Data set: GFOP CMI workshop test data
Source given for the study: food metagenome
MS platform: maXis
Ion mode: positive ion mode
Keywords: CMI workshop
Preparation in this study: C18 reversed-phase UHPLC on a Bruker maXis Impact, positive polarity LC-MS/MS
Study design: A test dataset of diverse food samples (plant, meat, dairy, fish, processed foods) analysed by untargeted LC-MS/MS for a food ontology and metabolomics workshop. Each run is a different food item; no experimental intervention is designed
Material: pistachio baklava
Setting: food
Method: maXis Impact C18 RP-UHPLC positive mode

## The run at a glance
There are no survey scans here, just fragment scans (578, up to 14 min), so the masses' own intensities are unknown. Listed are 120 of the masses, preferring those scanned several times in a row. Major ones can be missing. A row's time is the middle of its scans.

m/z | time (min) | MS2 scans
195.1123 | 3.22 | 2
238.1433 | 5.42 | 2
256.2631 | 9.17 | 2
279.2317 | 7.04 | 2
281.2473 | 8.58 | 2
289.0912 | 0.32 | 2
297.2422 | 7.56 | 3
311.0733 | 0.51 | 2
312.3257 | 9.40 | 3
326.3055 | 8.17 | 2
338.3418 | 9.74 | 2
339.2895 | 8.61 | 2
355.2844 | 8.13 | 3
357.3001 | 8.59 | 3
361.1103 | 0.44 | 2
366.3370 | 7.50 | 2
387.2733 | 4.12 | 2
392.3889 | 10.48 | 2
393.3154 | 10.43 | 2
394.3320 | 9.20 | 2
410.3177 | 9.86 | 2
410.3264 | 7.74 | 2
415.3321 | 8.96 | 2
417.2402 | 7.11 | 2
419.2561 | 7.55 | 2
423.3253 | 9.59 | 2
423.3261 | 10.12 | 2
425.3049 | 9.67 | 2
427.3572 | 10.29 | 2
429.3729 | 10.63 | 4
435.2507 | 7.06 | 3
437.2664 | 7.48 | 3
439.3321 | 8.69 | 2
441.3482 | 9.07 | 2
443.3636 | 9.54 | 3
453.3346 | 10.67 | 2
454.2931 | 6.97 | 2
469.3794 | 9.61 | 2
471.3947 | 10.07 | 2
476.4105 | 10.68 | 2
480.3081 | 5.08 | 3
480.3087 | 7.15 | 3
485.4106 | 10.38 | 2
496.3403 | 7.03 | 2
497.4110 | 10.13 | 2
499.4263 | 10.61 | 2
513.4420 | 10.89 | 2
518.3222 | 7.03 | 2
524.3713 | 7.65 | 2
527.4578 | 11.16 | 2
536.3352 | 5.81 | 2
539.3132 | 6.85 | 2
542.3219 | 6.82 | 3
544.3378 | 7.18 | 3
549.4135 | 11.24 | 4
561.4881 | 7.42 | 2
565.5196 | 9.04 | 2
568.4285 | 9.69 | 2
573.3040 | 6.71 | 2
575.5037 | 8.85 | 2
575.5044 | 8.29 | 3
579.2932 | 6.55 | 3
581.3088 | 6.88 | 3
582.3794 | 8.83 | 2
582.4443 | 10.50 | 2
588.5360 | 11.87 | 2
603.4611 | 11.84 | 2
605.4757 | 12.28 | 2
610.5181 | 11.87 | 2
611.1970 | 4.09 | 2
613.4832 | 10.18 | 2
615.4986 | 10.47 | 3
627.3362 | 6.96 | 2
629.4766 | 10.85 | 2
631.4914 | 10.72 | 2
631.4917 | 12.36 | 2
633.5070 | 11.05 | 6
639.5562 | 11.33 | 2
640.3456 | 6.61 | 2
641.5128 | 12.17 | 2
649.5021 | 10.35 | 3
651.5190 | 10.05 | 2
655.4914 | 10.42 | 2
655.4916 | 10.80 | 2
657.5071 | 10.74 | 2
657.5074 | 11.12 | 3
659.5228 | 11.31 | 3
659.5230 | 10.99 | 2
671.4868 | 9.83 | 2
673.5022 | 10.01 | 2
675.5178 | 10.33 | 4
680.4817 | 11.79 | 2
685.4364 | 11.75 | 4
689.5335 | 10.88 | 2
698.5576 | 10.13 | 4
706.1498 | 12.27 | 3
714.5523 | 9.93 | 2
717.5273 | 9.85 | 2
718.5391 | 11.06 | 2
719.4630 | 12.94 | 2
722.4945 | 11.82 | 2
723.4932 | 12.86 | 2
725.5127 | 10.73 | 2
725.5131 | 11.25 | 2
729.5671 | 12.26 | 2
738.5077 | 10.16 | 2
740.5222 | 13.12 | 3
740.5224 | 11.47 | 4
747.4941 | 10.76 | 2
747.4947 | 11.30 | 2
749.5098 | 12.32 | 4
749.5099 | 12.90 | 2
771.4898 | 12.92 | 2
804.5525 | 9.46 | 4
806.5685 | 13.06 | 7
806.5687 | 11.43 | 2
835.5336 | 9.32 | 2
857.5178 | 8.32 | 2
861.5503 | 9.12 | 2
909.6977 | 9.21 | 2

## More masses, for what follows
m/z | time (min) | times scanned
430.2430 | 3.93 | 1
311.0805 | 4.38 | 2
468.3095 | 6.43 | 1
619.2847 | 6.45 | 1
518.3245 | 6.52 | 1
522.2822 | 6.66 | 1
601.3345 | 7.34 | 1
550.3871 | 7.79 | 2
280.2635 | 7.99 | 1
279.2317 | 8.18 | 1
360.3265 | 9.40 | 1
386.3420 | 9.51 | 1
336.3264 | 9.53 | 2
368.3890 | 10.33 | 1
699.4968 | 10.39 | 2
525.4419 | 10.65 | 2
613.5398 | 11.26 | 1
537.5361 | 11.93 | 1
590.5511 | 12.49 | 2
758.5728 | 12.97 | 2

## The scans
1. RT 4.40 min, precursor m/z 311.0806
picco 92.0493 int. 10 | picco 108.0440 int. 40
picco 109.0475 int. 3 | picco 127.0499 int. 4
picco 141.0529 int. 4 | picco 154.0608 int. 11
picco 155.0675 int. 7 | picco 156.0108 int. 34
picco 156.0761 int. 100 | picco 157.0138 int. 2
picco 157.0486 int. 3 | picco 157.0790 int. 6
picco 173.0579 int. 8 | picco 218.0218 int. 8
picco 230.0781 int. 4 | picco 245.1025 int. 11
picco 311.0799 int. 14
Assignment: Likely Sulfadimethoxine, COc1cc(NS(=O)(=O)c2ccc(N)cc2)nc(OC)n1 (C12H14N4O4S, [M+H]+). Likely class: Benzene and substituted derivatives.
Candidates for C12H14N4O4S [M+H]+, with the chance of each:
Sulfadimethoxine, COc1cc(NS(=O)(=O)c2ccc(N)cc2)nc(OC)n1 (0.79)
sulphamoprine, COc1cc(OC)nc(NS(=O)(=O)c2ccc(N)cc2)n1 (0.09)
Sulfadoxine, COc1ncnc(NS(=O)(=O)c2ccc(N)cc2)c1OC (0.05)
none of these (0.07)
Peak assignments:
92.0493 C6H6N+ (*c1ccc(N)cc1)
108.0440 C6H6NO+
154.0608 C6H8N3O2+ (*Nc1cc(OC)nc(OC)n1)
156.0108 C6H6NO2S+ (*S(=O)(=O)c1ccc(N)cc1)
156.0761 C6H10N3O2+ (*Nc1cc(OC)nc(OC)n1)
218.0218 C6H8N3O4S+ (*S(=O)(=O)Nc1cc(OC)nc(OC)n1)
245.1025 C12H13N4O2+ (loss of H2O2S)
311.0799 C12H15N4O4S+ precursor

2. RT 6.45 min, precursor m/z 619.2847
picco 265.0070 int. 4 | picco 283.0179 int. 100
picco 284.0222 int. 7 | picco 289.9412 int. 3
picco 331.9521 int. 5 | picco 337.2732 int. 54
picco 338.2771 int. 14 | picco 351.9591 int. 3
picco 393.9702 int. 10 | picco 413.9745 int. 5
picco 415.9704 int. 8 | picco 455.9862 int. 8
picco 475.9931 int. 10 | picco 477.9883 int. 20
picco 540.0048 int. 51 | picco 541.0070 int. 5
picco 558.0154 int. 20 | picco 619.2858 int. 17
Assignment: Likely the lipid LPI 18:2 (C27H49O12P, [M+Na]+).
Peak assignments:
265.0070 C6H11NaO8P+
283.0179 C6H13NaO9P+
337.2732 C21H37O3+
619.2858 C27H49NaO12P+ precursor

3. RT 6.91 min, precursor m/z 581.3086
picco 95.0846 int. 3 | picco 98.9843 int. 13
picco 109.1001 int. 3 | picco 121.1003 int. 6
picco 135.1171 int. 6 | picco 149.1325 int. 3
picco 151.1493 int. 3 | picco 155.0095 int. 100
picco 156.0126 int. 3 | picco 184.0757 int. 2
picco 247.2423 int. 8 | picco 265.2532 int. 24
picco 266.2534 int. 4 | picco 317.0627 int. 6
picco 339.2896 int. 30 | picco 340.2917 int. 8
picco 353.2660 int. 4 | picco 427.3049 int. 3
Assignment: A weak lead: LPI 18:1, C27H51O12P, [M+H-H2O]+.
Peak assignments:
98.9843 H4O4P+
121.1003 C9H13+
135.1171 C10H15+
155.0095 C3H8O5P+
247.2423 C18H31+
265.2532 C18H33O+
317.0627 C9H18O10P+
339.2896 C21H39O3+

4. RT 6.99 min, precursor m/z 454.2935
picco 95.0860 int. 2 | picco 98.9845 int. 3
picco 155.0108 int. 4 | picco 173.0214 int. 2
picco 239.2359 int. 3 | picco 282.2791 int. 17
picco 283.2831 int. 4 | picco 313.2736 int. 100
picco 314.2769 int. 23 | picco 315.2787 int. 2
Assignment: Level 3: LPE 16:0 | C21H44NO7P | [M+H]+.
Peak assignments:
155.0108 C3H8O5P+
282.2791 C18H36NO+ (loss of C3H9O6P)
313.2736 C19H37O3+ (loss of C2H8NO4P)

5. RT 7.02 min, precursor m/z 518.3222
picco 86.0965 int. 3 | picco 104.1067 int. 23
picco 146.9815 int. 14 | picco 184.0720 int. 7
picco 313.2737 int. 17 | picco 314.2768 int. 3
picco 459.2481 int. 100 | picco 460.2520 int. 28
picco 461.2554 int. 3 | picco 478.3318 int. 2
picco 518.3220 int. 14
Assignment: [M+Na]+ of C24H50NO7P. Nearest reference: LPC 16:0; the fit is partial. (lysophosphatidylcholine).
Peak assignments:
86.0965 C5H12N+
104.1067 C5H14NO+
146.9815 C2H5NaO4P+
313.2737 C19H37O3+
459.2481 C21H41NaO7P+ (loss of C3H9N)
518.3220 C24H50NNaO7P+ precursor

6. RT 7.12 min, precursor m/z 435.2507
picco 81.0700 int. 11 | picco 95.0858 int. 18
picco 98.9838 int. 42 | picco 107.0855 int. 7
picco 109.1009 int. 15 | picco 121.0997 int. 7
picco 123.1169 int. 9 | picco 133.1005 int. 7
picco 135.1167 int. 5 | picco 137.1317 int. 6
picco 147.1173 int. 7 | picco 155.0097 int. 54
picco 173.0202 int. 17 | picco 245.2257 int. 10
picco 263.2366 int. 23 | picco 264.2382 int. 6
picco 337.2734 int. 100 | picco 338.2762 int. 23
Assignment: A weak lead: LPA 18:2, C21H39O7P, [M+H]+.
Peak assignments:
81.0700 C6H9+
95.0858 C7H11+
98.9838 H4O4P+
107.0855 C8H11+
109.1009 C8H13+
123.1169 C9H15+
133.1005 C10H13+
135.1167 C10H15+
137.1317 C10H17+
147.1173 C11H15+
155.0097 C3H8O5P+
173.0202 C3H10O6P+
245.2257 C18H29+
263.2366 C18H31O+ (loss of C3H9O6P)
337.2734 C21H37O3+ (loss of H3PO4)

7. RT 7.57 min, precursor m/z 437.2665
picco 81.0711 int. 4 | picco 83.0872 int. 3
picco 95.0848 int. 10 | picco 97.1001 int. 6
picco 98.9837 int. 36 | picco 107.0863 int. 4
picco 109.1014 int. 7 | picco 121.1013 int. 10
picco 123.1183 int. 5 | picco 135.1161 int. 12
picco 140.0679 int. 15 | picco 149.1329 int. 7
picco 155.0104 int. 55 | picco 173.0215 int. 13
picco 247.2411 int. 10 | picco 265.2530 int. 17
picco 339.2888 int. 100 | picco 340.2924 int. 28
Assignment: Lipid LPA 18:1 (C21H41O7P, [M+H]+), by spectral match. The chain is known only by its carbons and double bonds. Class: lysophosphatidic acid.
Peak assignments:
95.0848 C7H11+
97.1001 C7H13+
98.9837 H4O4P+
109.1014 C8H13+
121.1013 C9H13+
135.1161 C10H15+
149.1329 C11H17+
155.0104 C3H8O5P+
173.0215 C3H10O6P+
247.2411 C18H31+
265.2530 C18H33O+ (loss of C3H9O6P)
339.2888 C21H39O3+ (loss of H3PO4)

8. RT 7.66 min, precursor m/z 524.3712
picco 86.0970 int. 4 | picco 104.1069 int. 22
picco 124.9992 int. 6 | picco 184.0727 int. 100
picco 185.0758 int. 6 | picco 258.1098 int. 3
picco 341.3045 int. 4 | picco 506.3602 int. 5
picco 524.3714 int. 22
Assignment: [M+H]+ of LPC 18:0, C26H54NO7P (rule-based lipid annotation).
Peak assignments:
104.1069 C5H14NO+
124.9992 C2H6O4P+
184.0727 C5H15NO4P+
341.3045 C21H41O3+ (loss of C5H14NO4P)
506.3602 C26H53NO6P+ (loss of H2O)
524.3714 C26H55NO7P+ precursor

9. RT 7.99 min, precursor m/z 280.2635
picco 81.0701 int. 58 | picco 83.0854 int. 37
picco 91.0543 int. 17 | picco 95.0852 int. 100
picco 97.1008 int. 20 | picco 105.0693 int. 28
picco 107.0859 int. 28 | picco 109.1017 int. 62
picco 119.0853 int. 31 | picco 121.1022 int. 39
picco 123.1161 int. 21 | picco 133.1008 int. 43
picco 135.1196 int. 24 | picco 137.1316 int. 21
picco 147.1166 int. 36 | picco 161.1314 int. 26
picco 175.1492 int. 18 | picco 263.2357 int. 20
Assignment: A weak lead: FA 18:2 amide, C18H33NO, [M+H]+.
Peak assignments:
81.0701 C6H9+ (loss of C12H25NO)
83.0854 C6H11+ (loss of C12H23NO)
91.0543 C7H7+
95.0852 C7H11+ (loss of C11H23NO)
97.1008 C7H13+ (loss of C11H21NO)
105.0693 C8H9+
107.0859 C8H11+ (loss of C10H23NO)
109.1017 C8H13+ (loss of C10H21NO)
119.0853 C9H11+
123.1161 C9H15+ (loss of C9H19NO)
133.1008 C10H13+
137.1316 C10H17+ (loss of C8H17NO)
147.1166 C11H15+
263.2357 C18H31O+ (loss of NH3)

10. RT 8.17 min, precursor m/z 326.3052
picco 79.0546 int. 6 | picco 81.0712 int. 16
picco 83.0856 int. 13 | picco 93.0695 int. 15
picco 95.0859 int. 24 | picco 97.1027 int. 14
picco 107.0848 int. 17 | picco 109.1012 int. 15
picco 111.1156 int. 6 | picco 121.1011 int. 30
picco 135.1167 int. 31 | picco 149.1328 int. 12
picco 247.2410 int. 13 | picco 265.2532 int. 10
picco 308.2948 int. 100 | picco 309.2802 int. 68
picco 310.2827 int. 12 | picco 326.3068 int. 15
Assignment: A weak lead: NAE 18:1, C20H39NO2, [M+H]+.
Peak assignments:
79.0546 C6H7+
83.0856 C6H11+
93.0695 C7H9+
95.0859 C7H11+
107.0848 C8H11+
109.1012 C8H13+
121.1011 C9H13+
135.1167 C10H15+
149.1328 C11H17+
247.2410 C18H31+
265.2532 C18H33O+ (loss of C2H7NO)
308.2948 C20H38NO+ (loss of H2O)
326.3068 C20H40NO2+ precursor

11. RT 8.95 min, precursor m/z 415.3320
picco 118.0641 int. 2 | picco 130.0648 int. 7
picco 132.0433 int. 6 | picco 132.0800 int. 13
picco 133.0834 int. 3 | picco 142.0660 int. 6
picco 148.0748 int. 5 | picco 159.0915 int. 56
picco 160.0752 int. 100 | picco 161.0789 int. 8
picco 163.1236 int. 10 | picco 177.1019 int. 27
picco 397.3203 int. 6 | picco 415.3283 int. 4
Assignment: Tentatively C16 0 N-Acyl Serotonin, CCCCCCCCCCCCCCCC(=O)NCCc1c[nH]c2ccc(O)cc12 or a related isomer (C26H42N2O2, [M+H]+). Likely class: Indoles and derivatives.
Peak assignments:
130.0648 C9H8N+
132.0433 C8H6NO+
132.0800 C9H10N+
148.0748 C9H10NO+
159.0915 C10H11N2+
160.0752 C10H10NO+
163.1236 C10H15N2+
177.1019 C10H13N2O+
397.3203 C26H41N2O+ (loss of H2O)
415.3283 C26H43N2O2+ precursor

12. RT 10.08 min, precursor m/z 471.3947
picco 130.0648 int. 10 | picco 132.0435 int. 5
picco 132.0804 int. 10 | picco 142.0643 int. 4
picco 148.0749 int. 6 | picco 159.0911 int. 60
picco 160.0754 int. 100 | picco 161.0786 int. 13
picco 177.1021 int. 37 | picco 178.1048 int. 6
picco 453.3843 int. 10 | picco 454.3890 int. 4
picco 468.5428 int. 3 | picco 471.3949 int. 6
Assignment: Formula C30H50N2O2, ion [M+H]+. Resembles N-arachinoyl-5-hydroxytryptamide (C(CCCCCCCCCC)CCCCCCCCC(=O)NCCc1c[nH]c2ccc(O)cc12) but not peak for peak; possibly an isomer. The spectrum does not place double bonds or branches.
Peak assignments:
130.0648 C9H8N+
132.0435 C8H6NO+
132.0804 C9H10N+
142.0643 C10H8N+
148.0749 C9H10NO+
159.0911 C10H11N2+
160.0754 C10H10NO+
177.1021 C10H13N2O+
453.3843 C30H49N2O+ (loss of H2O)
471.3949 C30H51N2O2+ precursor

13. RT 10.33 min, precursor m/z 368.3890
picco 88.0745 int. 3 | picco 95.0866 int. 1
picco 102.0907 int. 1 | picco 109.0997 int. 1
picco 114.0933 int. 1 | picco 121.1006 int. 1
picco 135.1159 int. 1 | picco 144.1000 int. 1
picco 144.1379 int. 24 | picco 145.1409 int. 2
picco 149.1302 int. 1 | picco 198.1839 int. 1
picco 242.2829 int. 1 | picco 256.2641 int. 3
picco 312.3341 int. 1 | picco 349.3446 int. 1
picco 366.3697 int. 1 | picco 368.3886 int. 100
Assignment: Tentatively 14-methyl-N-octylpentadecanamide, CCCCCCCCNC(=O)CCCCCCCCCCCCC(C)C or a related isomer (C24H49NO, [M+H]+).
Peak assignments:
88.0745 C4H10NO+
102.0907 C5H12NO+
121.1006 C9H13+
144.1379 C8H18NO+
256.2641 C16H34NO+ (loss of C8H16)
368.3886 C24H50NO+ precursor

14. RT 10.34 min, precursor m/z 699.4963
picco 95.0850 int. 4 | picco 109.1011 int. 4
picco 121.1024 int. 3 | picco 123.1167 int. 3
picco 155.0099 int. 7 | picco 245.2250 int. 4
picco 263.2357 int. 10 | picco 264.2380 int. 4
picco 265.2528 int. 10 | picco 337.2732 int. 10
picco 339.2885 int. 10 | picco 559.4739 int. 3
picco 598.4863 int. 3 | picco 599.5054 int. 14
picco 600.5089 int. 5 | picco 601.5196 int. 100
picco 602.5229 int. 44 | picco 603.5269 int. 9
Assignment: [M+H]+ of PA 36:3, C39H71O8P.
Peak assignments:
95.0850 C7H11+
155.0099 C3H8O5P+
245.2250 C18H29+
263.2357 C18H31O+
265.2528 C18H33O+
337.2732 C21H37O3+
339.2885 C21H39O3+
601.5196 C39H69O4+ (loss of H3PO4)

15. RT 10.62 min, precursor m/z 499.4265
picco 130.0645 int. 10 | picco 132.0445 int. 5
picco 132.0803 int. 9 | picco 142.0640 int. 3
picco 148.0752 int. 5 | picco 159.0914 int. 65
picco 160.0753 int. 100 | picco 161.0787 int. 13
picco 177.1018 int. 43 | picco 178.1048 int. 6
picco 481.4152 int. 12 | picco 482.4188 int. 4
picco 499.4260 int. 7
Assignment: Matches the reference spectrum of N-behenoyl-5-hydroxytryptamide. Formula C32H54N2O2, ion [M+H]+, structure c1[nH]c2ccc(O)cc2c1CCNC(=O)CCCCCCCCCCCCCCCCCCCCC. Chain, branch and double-bond positions are not determined. (Indoles and derivatives).
Peak assignments:
130.0645 C9H8N+
132.0445 C8H6NO+
132.0803 C9H10N+
142.0640 C10H8N+
148.0752 C9H10NO+
159.0914 C10H11N2+
160.0753 C10H10NO+
177.1018 C10H13N2O+
481.4152 C32H53N2O+ (loss of H2O)
499.4260 C32H55N2O2+ precursor

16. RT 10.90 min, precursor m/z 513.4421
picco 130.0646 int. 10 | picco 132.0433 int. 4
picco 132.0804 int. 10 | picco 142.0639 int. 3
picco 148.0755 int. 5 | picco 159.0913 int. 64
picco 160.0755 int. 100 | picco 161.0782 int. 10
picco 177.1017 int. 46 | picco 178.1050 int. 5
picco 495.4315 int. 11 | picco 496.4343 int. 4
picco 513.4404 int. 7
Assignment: [M+H]+ of C33H56N2O2; probably N-[2-(5-hydroxy-1H-indol-3-yl)ethyl]tricosanamide, CCCCCCCCCCCCCCCCCCCCCCC(=O)NCCc1c[nH]c2ccc(O)cc12 or a near isomer. Likely class: Indoles and derivatives.
Peak assignments:
130.0646 C9H8N+
132.0433 C8H6NO+
132.0804 C9H10N+
148.0755 C9H10NO+
159.0913 C10H11N2+
160.0755 C10H10NO+
177.1017 C10H13N2O+
495.4315 C33H55N2O+ (loss of H2O)
513.4404 C33H57N2O2+ precursor

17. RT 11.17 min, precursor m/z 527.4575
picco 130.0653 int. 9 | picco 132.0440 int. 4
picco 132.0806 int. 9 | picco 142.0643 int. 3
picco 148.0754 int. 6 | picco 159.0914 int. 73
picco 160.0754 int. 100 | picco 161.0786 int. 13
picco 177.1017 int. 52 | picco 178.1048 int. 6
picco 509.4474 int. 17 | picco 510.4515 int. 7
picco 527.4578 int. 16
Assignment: [M+H]+ of C34H58N2O2; probably N-lignoceroyl-5-hydroxytryptamide, CCCCCCCCCCCCCCCCCCCCCCCC(=O)NCCc1c[nH]c2ccc(O)cc12 or a near isomer. Likely class: Indoles and derivatives.
Peak assignments:
130.0653 C9H8N+
132.0806 C9H10N+
148.0754 C9H10NO+
159.0914 C10H11N2+
160.0754 C10H10NO+
177.1017 C10H13N2O+
509.4474 C34H57N2O+ (loss of H2O)
527.4578 C34H59N2O2+ precursor

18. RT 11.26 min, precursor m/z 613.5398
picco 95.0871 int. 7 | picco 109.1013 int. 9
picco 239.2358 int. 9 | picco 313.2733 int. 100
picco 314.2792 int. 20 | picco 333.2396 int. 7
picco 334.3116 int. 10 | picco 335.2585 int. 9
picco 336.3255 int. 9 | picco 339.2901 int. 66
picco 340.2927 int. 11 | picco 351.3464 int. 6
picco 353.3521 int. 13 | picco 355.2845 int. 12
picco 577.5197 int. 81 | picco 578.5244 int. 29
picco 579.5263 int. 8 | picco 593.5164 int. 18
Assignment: Tentatively CCCCCCCCCCCCCCCC(=O)OC(CCCCCCCCCCC)CCCCCC(=O)OCC(O)CO or a related isomer (C37H72O6, [M+H]+).
Peak assignments:
109.1013 C8H13+
239.2358 C16H31O+
313.2733 C19H37O3+
335.2585 C21H35O3+
339.2901 C21H39O3+
355.2845 C21H39O4+
577.5197 C37H69O4+ (loss of 2 H2O)

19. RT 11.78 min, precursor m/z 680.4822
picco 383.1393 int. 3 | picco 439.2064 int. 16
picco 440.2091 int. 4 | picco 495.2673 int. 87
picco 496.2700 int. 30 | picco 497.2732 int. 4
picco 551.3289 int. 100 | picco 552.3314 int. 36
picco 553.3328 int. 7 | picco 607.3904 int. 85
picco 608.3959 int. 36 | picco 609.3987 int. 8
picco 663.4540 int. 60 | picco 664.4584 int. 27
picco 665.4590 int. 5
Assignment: Likely Tris(2,4-di-tert-butylphenyl)phosphate, CC(C)(C)c1ccc(OP(=O)(Oc2ccc(C(C)(C)C)cc2C(C)(C)C)Oc2ccc(C(C)(C)C)cc2C(C)(C)C)c(C(C)(C)C)c1 (C42H63O4P, [M+NH4]+). Likely class: Organic phosphoric acids and derivatives.
Candidates for C42H63O4P [M+NH4]+, with the chance of each:
Tris(2,4-di-tert-butylphenyl)phosphate, CC(C)(C)c1ccc(OP(=O)(Oc2ccc(C(C)(C)C)cc2C(C)(C)C)Oc2ccc(C(C)(C)C)cc2C(C)(C)C)c(C(C)(C)C)c1 (0.80)
none of these (0.20)
Peak assignments:
495.2673 C30H40O4P+ (loss of C12H27N)
551.3289 C34H48O4P+ (loss of C8H19N)
607.3904 C38H56O4P+ (loss of C4H11N)
663.4540 C42H64O4P+ (loss of NH3)

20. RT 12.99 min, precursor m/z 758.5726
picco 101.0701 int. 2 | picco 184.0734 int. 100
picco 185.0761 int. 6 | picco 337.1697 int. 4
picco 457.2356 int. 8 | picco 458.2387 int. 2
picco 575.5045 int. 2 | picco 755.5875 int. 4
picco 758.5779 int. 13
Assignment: phosphatidylcholine; PC 34:2; C42H80NO8P; [M+H]+.
Peak assignments:
184.0734 C5H15NO4P+

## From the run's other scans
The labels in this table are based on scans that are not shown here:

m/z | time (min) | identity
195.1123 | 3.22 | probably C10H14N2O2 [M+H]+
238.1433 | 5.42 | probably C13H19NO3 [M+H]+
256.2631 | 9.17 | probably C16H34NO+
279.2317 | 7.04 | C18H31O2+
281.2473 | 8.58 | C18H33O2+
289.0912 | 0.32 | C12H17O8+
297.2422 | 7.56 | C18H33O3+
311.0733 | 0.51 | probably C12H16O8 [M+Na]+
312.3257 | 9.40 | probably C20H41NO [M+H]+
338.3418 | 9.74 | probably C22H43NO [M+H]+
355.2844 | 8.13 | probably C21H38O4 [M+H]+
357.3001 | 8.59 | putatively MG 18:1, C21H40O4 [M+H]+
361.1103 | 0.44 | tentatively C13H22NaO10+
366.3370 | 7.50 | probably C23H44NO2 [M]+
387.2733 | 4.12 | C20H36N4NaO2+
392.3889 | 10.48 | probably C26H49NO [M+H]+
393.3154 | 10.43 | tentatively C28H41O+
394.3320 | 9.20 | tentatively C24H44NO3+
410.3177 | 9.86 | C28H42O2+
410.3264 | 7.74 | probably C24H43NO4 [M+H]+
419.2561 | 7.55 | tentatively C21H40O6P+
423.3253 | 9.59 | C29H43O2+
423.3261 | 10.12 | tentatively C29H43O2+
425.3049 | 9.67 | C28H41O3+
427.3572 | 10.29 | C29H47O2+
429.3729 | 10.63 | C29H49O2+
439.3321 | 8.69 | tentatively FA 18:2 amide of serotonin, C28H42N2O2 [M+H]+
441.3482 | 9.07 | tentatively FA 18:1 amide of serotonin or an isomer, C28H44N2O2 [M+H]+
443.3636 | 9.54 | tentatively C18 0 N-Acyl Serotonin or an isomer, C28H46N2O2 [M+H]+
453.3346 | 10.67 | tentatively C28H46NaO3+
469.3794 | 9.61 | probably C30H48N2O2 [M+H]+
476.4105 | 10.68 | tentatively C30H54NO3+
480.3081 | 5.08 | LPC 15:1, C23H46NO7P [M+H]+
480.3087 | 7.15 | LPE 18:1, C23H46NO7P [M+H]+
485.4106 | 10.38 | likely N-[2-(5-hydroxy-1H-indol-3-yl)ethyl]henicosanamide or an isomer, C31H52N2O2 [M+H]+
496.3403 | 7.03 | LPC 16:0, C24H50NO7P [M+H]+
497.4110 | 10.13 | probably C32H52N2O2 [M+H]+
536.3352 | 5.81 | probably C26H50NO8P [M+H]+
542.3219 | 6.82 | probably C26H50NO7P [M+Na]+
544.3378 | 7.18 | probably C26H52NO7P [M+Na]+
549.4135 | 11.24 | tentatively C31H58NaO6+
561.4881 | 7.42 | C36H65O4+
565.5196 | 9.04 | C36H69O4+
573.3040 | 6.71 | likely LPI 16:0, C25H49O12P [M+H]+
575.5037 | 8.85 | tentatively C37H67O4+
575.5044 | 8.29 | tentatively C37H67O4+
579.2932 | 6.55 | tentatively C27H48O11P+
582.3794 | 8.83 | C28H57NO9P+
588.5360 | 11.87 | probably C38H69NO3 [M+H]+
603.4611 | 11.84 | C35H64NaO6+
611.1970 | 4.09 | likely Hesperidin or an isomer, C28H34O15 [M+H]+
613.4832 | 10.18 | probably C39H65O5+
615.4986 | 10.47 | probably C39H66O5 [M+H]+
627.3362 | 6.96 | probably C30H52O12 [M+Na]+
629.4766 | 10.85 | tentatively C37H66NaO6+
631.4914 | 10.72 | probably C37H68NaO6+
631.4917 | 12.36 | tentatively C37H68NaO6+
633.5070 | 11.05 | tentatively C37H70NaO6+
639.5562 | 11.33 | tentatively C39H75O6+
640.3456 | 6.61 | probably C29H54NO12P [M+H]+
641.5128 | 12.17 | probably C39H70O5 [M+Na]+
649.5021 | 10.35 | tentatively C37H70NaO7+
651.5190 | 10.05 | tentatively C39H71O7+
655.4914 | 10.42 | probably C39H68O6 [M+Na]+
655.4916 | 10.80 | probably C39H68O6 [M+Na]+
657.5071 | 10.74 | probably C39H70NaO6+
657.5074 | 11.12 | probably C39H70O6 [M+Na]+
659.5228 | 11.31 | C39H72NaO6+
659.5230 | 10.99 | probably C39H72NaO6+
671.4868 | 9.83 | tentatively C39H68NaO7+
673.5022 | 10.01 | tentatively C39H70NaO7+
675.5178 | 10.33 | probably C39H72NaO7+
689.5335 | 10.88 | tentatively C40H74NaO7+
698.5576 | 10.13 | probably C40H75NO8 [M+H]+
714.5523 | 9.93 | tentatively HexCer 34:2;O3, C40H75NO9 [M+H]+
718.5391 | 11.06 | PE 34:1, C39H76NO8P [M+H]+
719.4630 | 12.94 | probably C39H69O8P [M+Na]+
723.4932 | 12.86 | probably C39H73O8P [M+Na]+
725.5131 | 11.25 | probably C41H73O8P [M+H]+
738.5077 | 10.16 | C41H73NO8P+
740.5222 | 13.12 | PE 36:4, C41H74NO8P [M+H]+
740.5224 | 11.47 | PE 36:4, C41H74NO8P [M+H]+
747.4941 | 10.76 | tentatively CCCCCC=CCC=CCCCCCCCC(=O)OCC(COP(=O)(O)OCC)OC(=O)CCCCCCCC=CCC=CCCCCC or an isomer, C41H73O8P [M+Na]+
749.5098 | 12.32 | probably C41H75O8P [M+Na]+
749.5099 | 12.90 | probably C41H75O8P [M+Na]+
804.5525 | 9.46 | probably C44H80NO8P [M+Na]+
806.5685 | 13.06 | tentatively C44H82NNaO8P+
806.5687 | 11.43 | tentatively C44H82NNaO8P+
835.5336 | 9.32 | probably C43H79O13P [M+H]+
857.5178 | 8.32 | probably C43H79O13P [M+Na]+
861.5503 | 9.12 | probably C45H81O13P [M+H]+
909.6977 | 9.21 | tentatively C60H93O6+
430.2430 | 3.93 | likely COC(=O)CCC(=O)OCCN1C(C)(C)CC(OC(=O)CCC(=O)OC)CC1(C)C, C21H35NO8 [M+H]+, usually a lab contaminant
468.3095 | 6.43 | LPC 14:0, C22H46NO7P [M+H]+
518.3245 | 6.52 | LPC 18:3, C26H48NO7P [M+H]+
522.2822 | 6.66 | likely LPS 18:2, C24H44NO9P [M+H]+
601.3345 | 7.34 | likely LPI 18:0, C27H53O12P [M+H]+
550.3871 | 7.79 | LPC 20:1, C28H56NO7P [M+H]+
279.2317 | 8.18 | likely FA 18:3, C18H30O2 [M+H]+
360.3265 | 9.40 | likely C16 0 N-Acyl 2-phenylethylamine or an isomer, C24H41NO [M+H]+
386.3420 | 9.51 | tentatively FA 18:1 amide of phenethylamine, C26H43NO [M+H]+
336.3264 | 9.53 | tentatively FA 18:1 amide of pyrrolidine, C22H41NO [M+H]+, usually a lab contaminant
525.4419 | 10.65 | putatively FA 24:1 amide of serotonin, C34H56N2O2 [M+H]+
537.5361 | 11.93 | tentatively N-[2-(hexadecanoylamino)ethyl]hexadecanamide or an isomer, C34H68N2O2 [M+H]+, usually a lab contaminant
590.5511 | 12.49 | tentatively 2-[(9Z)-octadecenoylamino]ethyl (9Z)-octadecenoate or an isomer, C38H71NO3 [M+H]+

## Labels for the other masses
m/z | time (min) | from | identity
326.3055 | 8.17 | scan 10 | tentatively NAE 18:1, C20H39NO2 [M+H]+
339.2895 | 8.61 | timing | probably [M+H-H2O]+ of the molecule that gives 357.3001 (putatively MG 18:1)
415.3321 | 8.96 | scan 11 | tentatively C16 0 N-Acyl Serotonin or an isomer, C26H42N2O2 [M+H]+
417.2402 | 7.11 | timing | probably [M+H-H2O]+ of the molecule that gives 435.2507 (tentatively LPA 18:2)
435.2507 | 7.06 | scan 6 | tentatively LPA 18:2, C21H39O7P [M+H]+
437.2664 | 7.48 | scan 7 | putatively LPA 18:1, C21H41O7P [M+H]+
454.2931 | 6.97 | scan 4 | LPE 16:0, C21H44NO7P [M+H]+
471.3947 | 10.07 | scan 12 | tentatively N-arachinoyl-5-hydroxytryptamide or an isomer, C30H50N2O2 [M+H]+
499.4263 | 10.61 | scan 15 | putatively N-behenoyl-5-hydroxytryptamide or an isomer, C32H54N2O2 [M+H]+
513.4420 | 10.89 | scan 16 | likely N-[2-(5-hydroxy-1H-indol-3-yl)ethyl]tricosanamide or an isomer, C33H56N2O2 [M+H]+
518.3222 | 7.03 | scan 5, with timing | probably [M+Na]+ of the molecule that gives 496.3403 (LPC 16:0)
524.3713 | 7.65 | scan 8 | LPC 18:0, C26H54NO7P [M+H]+
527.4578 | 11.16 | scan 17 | likely N-lignoceroyl-5-hydroxytryptamide or an isomer, C34H58N2O2 [M+H]+
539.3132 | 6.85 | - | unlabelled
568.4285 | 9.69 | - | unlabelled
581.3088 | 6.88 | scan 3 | tentatively LPI 18:1, C27H51O12P [M+H-H2O]+
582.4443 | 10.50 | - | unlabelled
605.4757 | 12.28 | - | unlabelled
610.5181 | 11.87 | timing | probably [M+Na]+ of the molecule that gives 588.5360 (C38H69NO3)
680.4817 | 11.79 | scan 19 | likely Tris(2,4-di-tert-butylphenyl)phosphate, C42H63O4P [M+NH4]+, usually a lab contaminant
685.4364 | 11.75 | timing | probably [M+Na]+ of the molecule that gives 680.4817 (likely Tris(2,4-di-tert-butylphenyl)phosphate), usually a lab contaminant
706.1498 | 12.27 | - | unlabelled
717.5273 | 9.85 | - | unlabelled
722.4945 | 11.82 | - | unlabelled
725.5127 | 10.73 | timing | probably [M+H]+ of the molecule that gives 747.4941 (C41H73O8P)
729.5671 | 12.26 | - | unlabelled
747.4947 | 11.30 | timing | probably [M+Na]+ of the molecule that gives 725.5131 (C41H73O8P)
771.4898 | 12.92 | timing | probably [M+2Na-H]+ of the molecule that gives 749.5099 (C41H75O8P)
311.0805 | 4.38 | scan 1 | likely Sulfadimethoxine, C12H14N4O4S [M+H]+, often an added standard
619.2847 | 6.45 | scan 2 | likely LPI 18:2, C27H49O12P [M+Na]+
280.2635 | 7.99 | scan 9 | tentatively FA 18:2 amide, C18H33NO [M+H]+
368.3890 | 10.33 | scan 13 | tentatively 14-methyl-N-octylpentadecanamide or an isomer, C24H49NO [M+H]+
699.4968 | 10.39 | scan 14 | PA 36:3, C39H71O8P [M+H]+
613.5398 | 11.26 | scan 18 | tentatively CCCCCCCCCCCCCCCC(=O)OC(CCCCCCCCCCC)CCCCCC(=O)OCC(O)CO or an isomer, C37H72O6 [M+H]+
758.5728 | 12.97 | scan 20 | PC 34:2, C42H80NO8P [M+H]+

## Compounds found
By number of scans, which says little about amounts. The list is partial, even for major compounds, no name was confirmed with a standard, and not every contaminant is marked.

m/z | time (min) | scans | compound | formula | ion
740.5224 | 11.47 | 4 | PE 36:4 | C41H74NO8P | [M+H]+
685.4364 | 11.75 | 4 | likely Tris(2,4-di-tert-butylphenyl)phosphate, usually a lab contaminant | C42H63O4P | probably [M+Na]+
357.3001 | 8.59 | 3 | putatively MG 18:1 | C21H40O4 | [M+H]+
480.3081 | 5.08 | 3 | LPC 15:1 | C23H46NO7P | [M+H]+
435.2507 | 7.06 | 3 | tentatively LPA 18:2 | C21H39O7P | [M+H]+
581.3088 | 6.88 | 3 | tentatively LPI 18:1 | C27H51O12P | [M+H-H2O]+
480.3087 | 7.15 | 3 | LPE 18:1 | C23H46NO7P | [M+H]+
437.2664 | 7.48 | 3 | putatively LPA 18:1 | C21H41O7P | [M+H]+
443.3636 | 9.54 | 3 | tentatively C18 0 N-Acyl Serotonin or an isomer | C28H46N2O2 | [M+H]+
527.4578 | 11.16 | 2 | likely N-lignoceroyl-5-hydroxytryptamide or an isomer | C34H58N2O2 | [M+H]+
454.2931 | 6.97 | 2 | LPE 16:0 | C21H44NO7P | [M+H]+
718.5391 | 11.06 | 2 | PE 34:1 | C39H76NO8P | [M+H]+
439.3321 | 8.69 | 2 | tentatively FA 18:2 amide of serotonin | C28H42N2O2 | [M+H]+
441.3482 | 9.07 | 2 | tentatively FA 18:1 amide of serotonin or an isomer | C28H44N2O2 | [M+H]+
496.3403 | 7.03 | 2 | LPC 16:0 | C24H50NO7P | [M+H]+
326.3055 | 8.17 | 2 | tentatively NAE 18:1 | C20H39NO2 | [M+H]+
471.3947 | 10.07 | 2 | tentatively N-arachinoyl-5-hydroxytryptamide or an isomer | C30H50N2O2 | [M+H]+
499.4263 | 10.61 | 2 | putatively N-behenoyl-5-hydroxytryptamide or an isomer | C32H54N2O2 | [M+H]+
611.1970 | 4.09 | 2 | likely Hesperidin or an isomer | C28H34O15 | [M+H]+
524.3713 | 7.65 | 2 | LPC 18:0 | C26H54NO7P | [M+H]+
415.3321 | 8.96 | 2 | tentatively C16 0 N-Acyl Serotonin or an isomer | C26H42N2O2 | [M+H]+
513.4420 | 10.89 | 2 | likely N-[2-(5-hydroxy-1H-indol-3-yl)ethyl]tricosanamide or an isomer | C33H56N2O2 | [M+H]+
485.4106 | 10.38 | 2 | likely N-[2-(5-hydroxy-1H-indol-3-yl)ethyl]henicosanamide or an isomer | C31H52N2O2 | [M+H]+
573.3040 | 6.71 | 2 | likely LPI 16:0 | C25H49O12P | [M+H]+
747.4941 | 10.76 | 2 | tentatively CCCCCC=CCC=CCCCCCCCC(=O)OCC(COP(=O)(O)OCC)OC(=O)CCCCCCCC=CCC=CCCCCC or an isomer | C41H73O8P | [M+Na]+
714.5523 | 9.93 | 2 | tentatively HexCer 34:2;O3 | C40H75NO9 | [M+H]+
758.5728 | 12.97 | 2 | PC 34:2 | C42H80NO8P | [M+H]+
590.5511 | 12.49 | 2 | tentatively 2-[(9Z)-octadecenoylamino]ethyl (9Z)-octadecenoate or an isomer | C38H71NO3 | [M+H]+
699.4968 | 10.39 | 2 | PA 36:3 | C39H71O8P | [M+H]+
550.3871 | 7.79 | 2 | LPC 20:1 | C28H56NO7P | [M+H]+
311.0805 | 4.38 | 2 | likely Sulfadimethoxine, often an added standard | C12H14N4O4S | [M+H]+
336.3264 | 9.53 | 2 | tentatively FA 18:1 amide of pyrrolidine, usually a lab contaminant | C22H41NO | [M+H]+
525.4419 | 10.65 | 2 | putatively FA 24:1 amide of serotonin | C34H56N2O2 | [M+H]+
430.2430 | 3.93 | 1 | likely COC(=O)CCC(=O)OCCN1C(C)(C)CC(OC(=O)CCC(=O)OC)CC1(C)C, usually a lab contaminant | C21H35NO8 | [M+H]+
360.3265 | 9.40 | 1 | likely C16 0 N-Acyl 2-phenylethylamine or an isomer | C24H41NO | [M+H]+
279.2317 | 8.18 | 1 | likely FA 18:3 | C18H30O2 | [M+H]+
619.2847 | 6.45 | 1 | likely LPI 18:2 | C27H49O12P | [M+Na]+
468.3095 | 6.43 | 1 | LPC 14:0 | C22H46NO7P | [M+H]+
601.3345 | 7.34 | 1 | likely LPI 18:0 | C27H53O12P | [M+H]+
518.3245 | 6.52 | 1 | LPC 18:3 | C26H48NO7P | [M+H]+
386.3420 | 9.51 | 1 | tentatively FA 18:1 amide of phenethylamine | C26H43NO | [M+H]+
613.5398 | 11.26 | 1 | tentatively CCCCCCCCCCCCCCCC(=O)OC(CCCCCCCCCCC)CCCCCC(=O)OCC(O)CO or an isomer | C37H72O6 | [M+H]+
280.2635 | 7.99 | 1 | tentatively FA 18:2 amide | C18H33NO | [M+H]+
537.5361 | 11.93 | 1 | tentatively N-[2-(hexadecanoylamino)ethyl]hexadecanamide or an isomer, usually a lab contaminant | C34H68N2O2 | [M+H]+
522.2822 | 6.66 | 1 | likely LPS 18:2 | C24H44NO9P | [M+H]+
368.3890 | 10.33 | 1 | tentatively 14-methyl-N-octylpentadecanamide or an isomer | C24H49NO | [M+H]+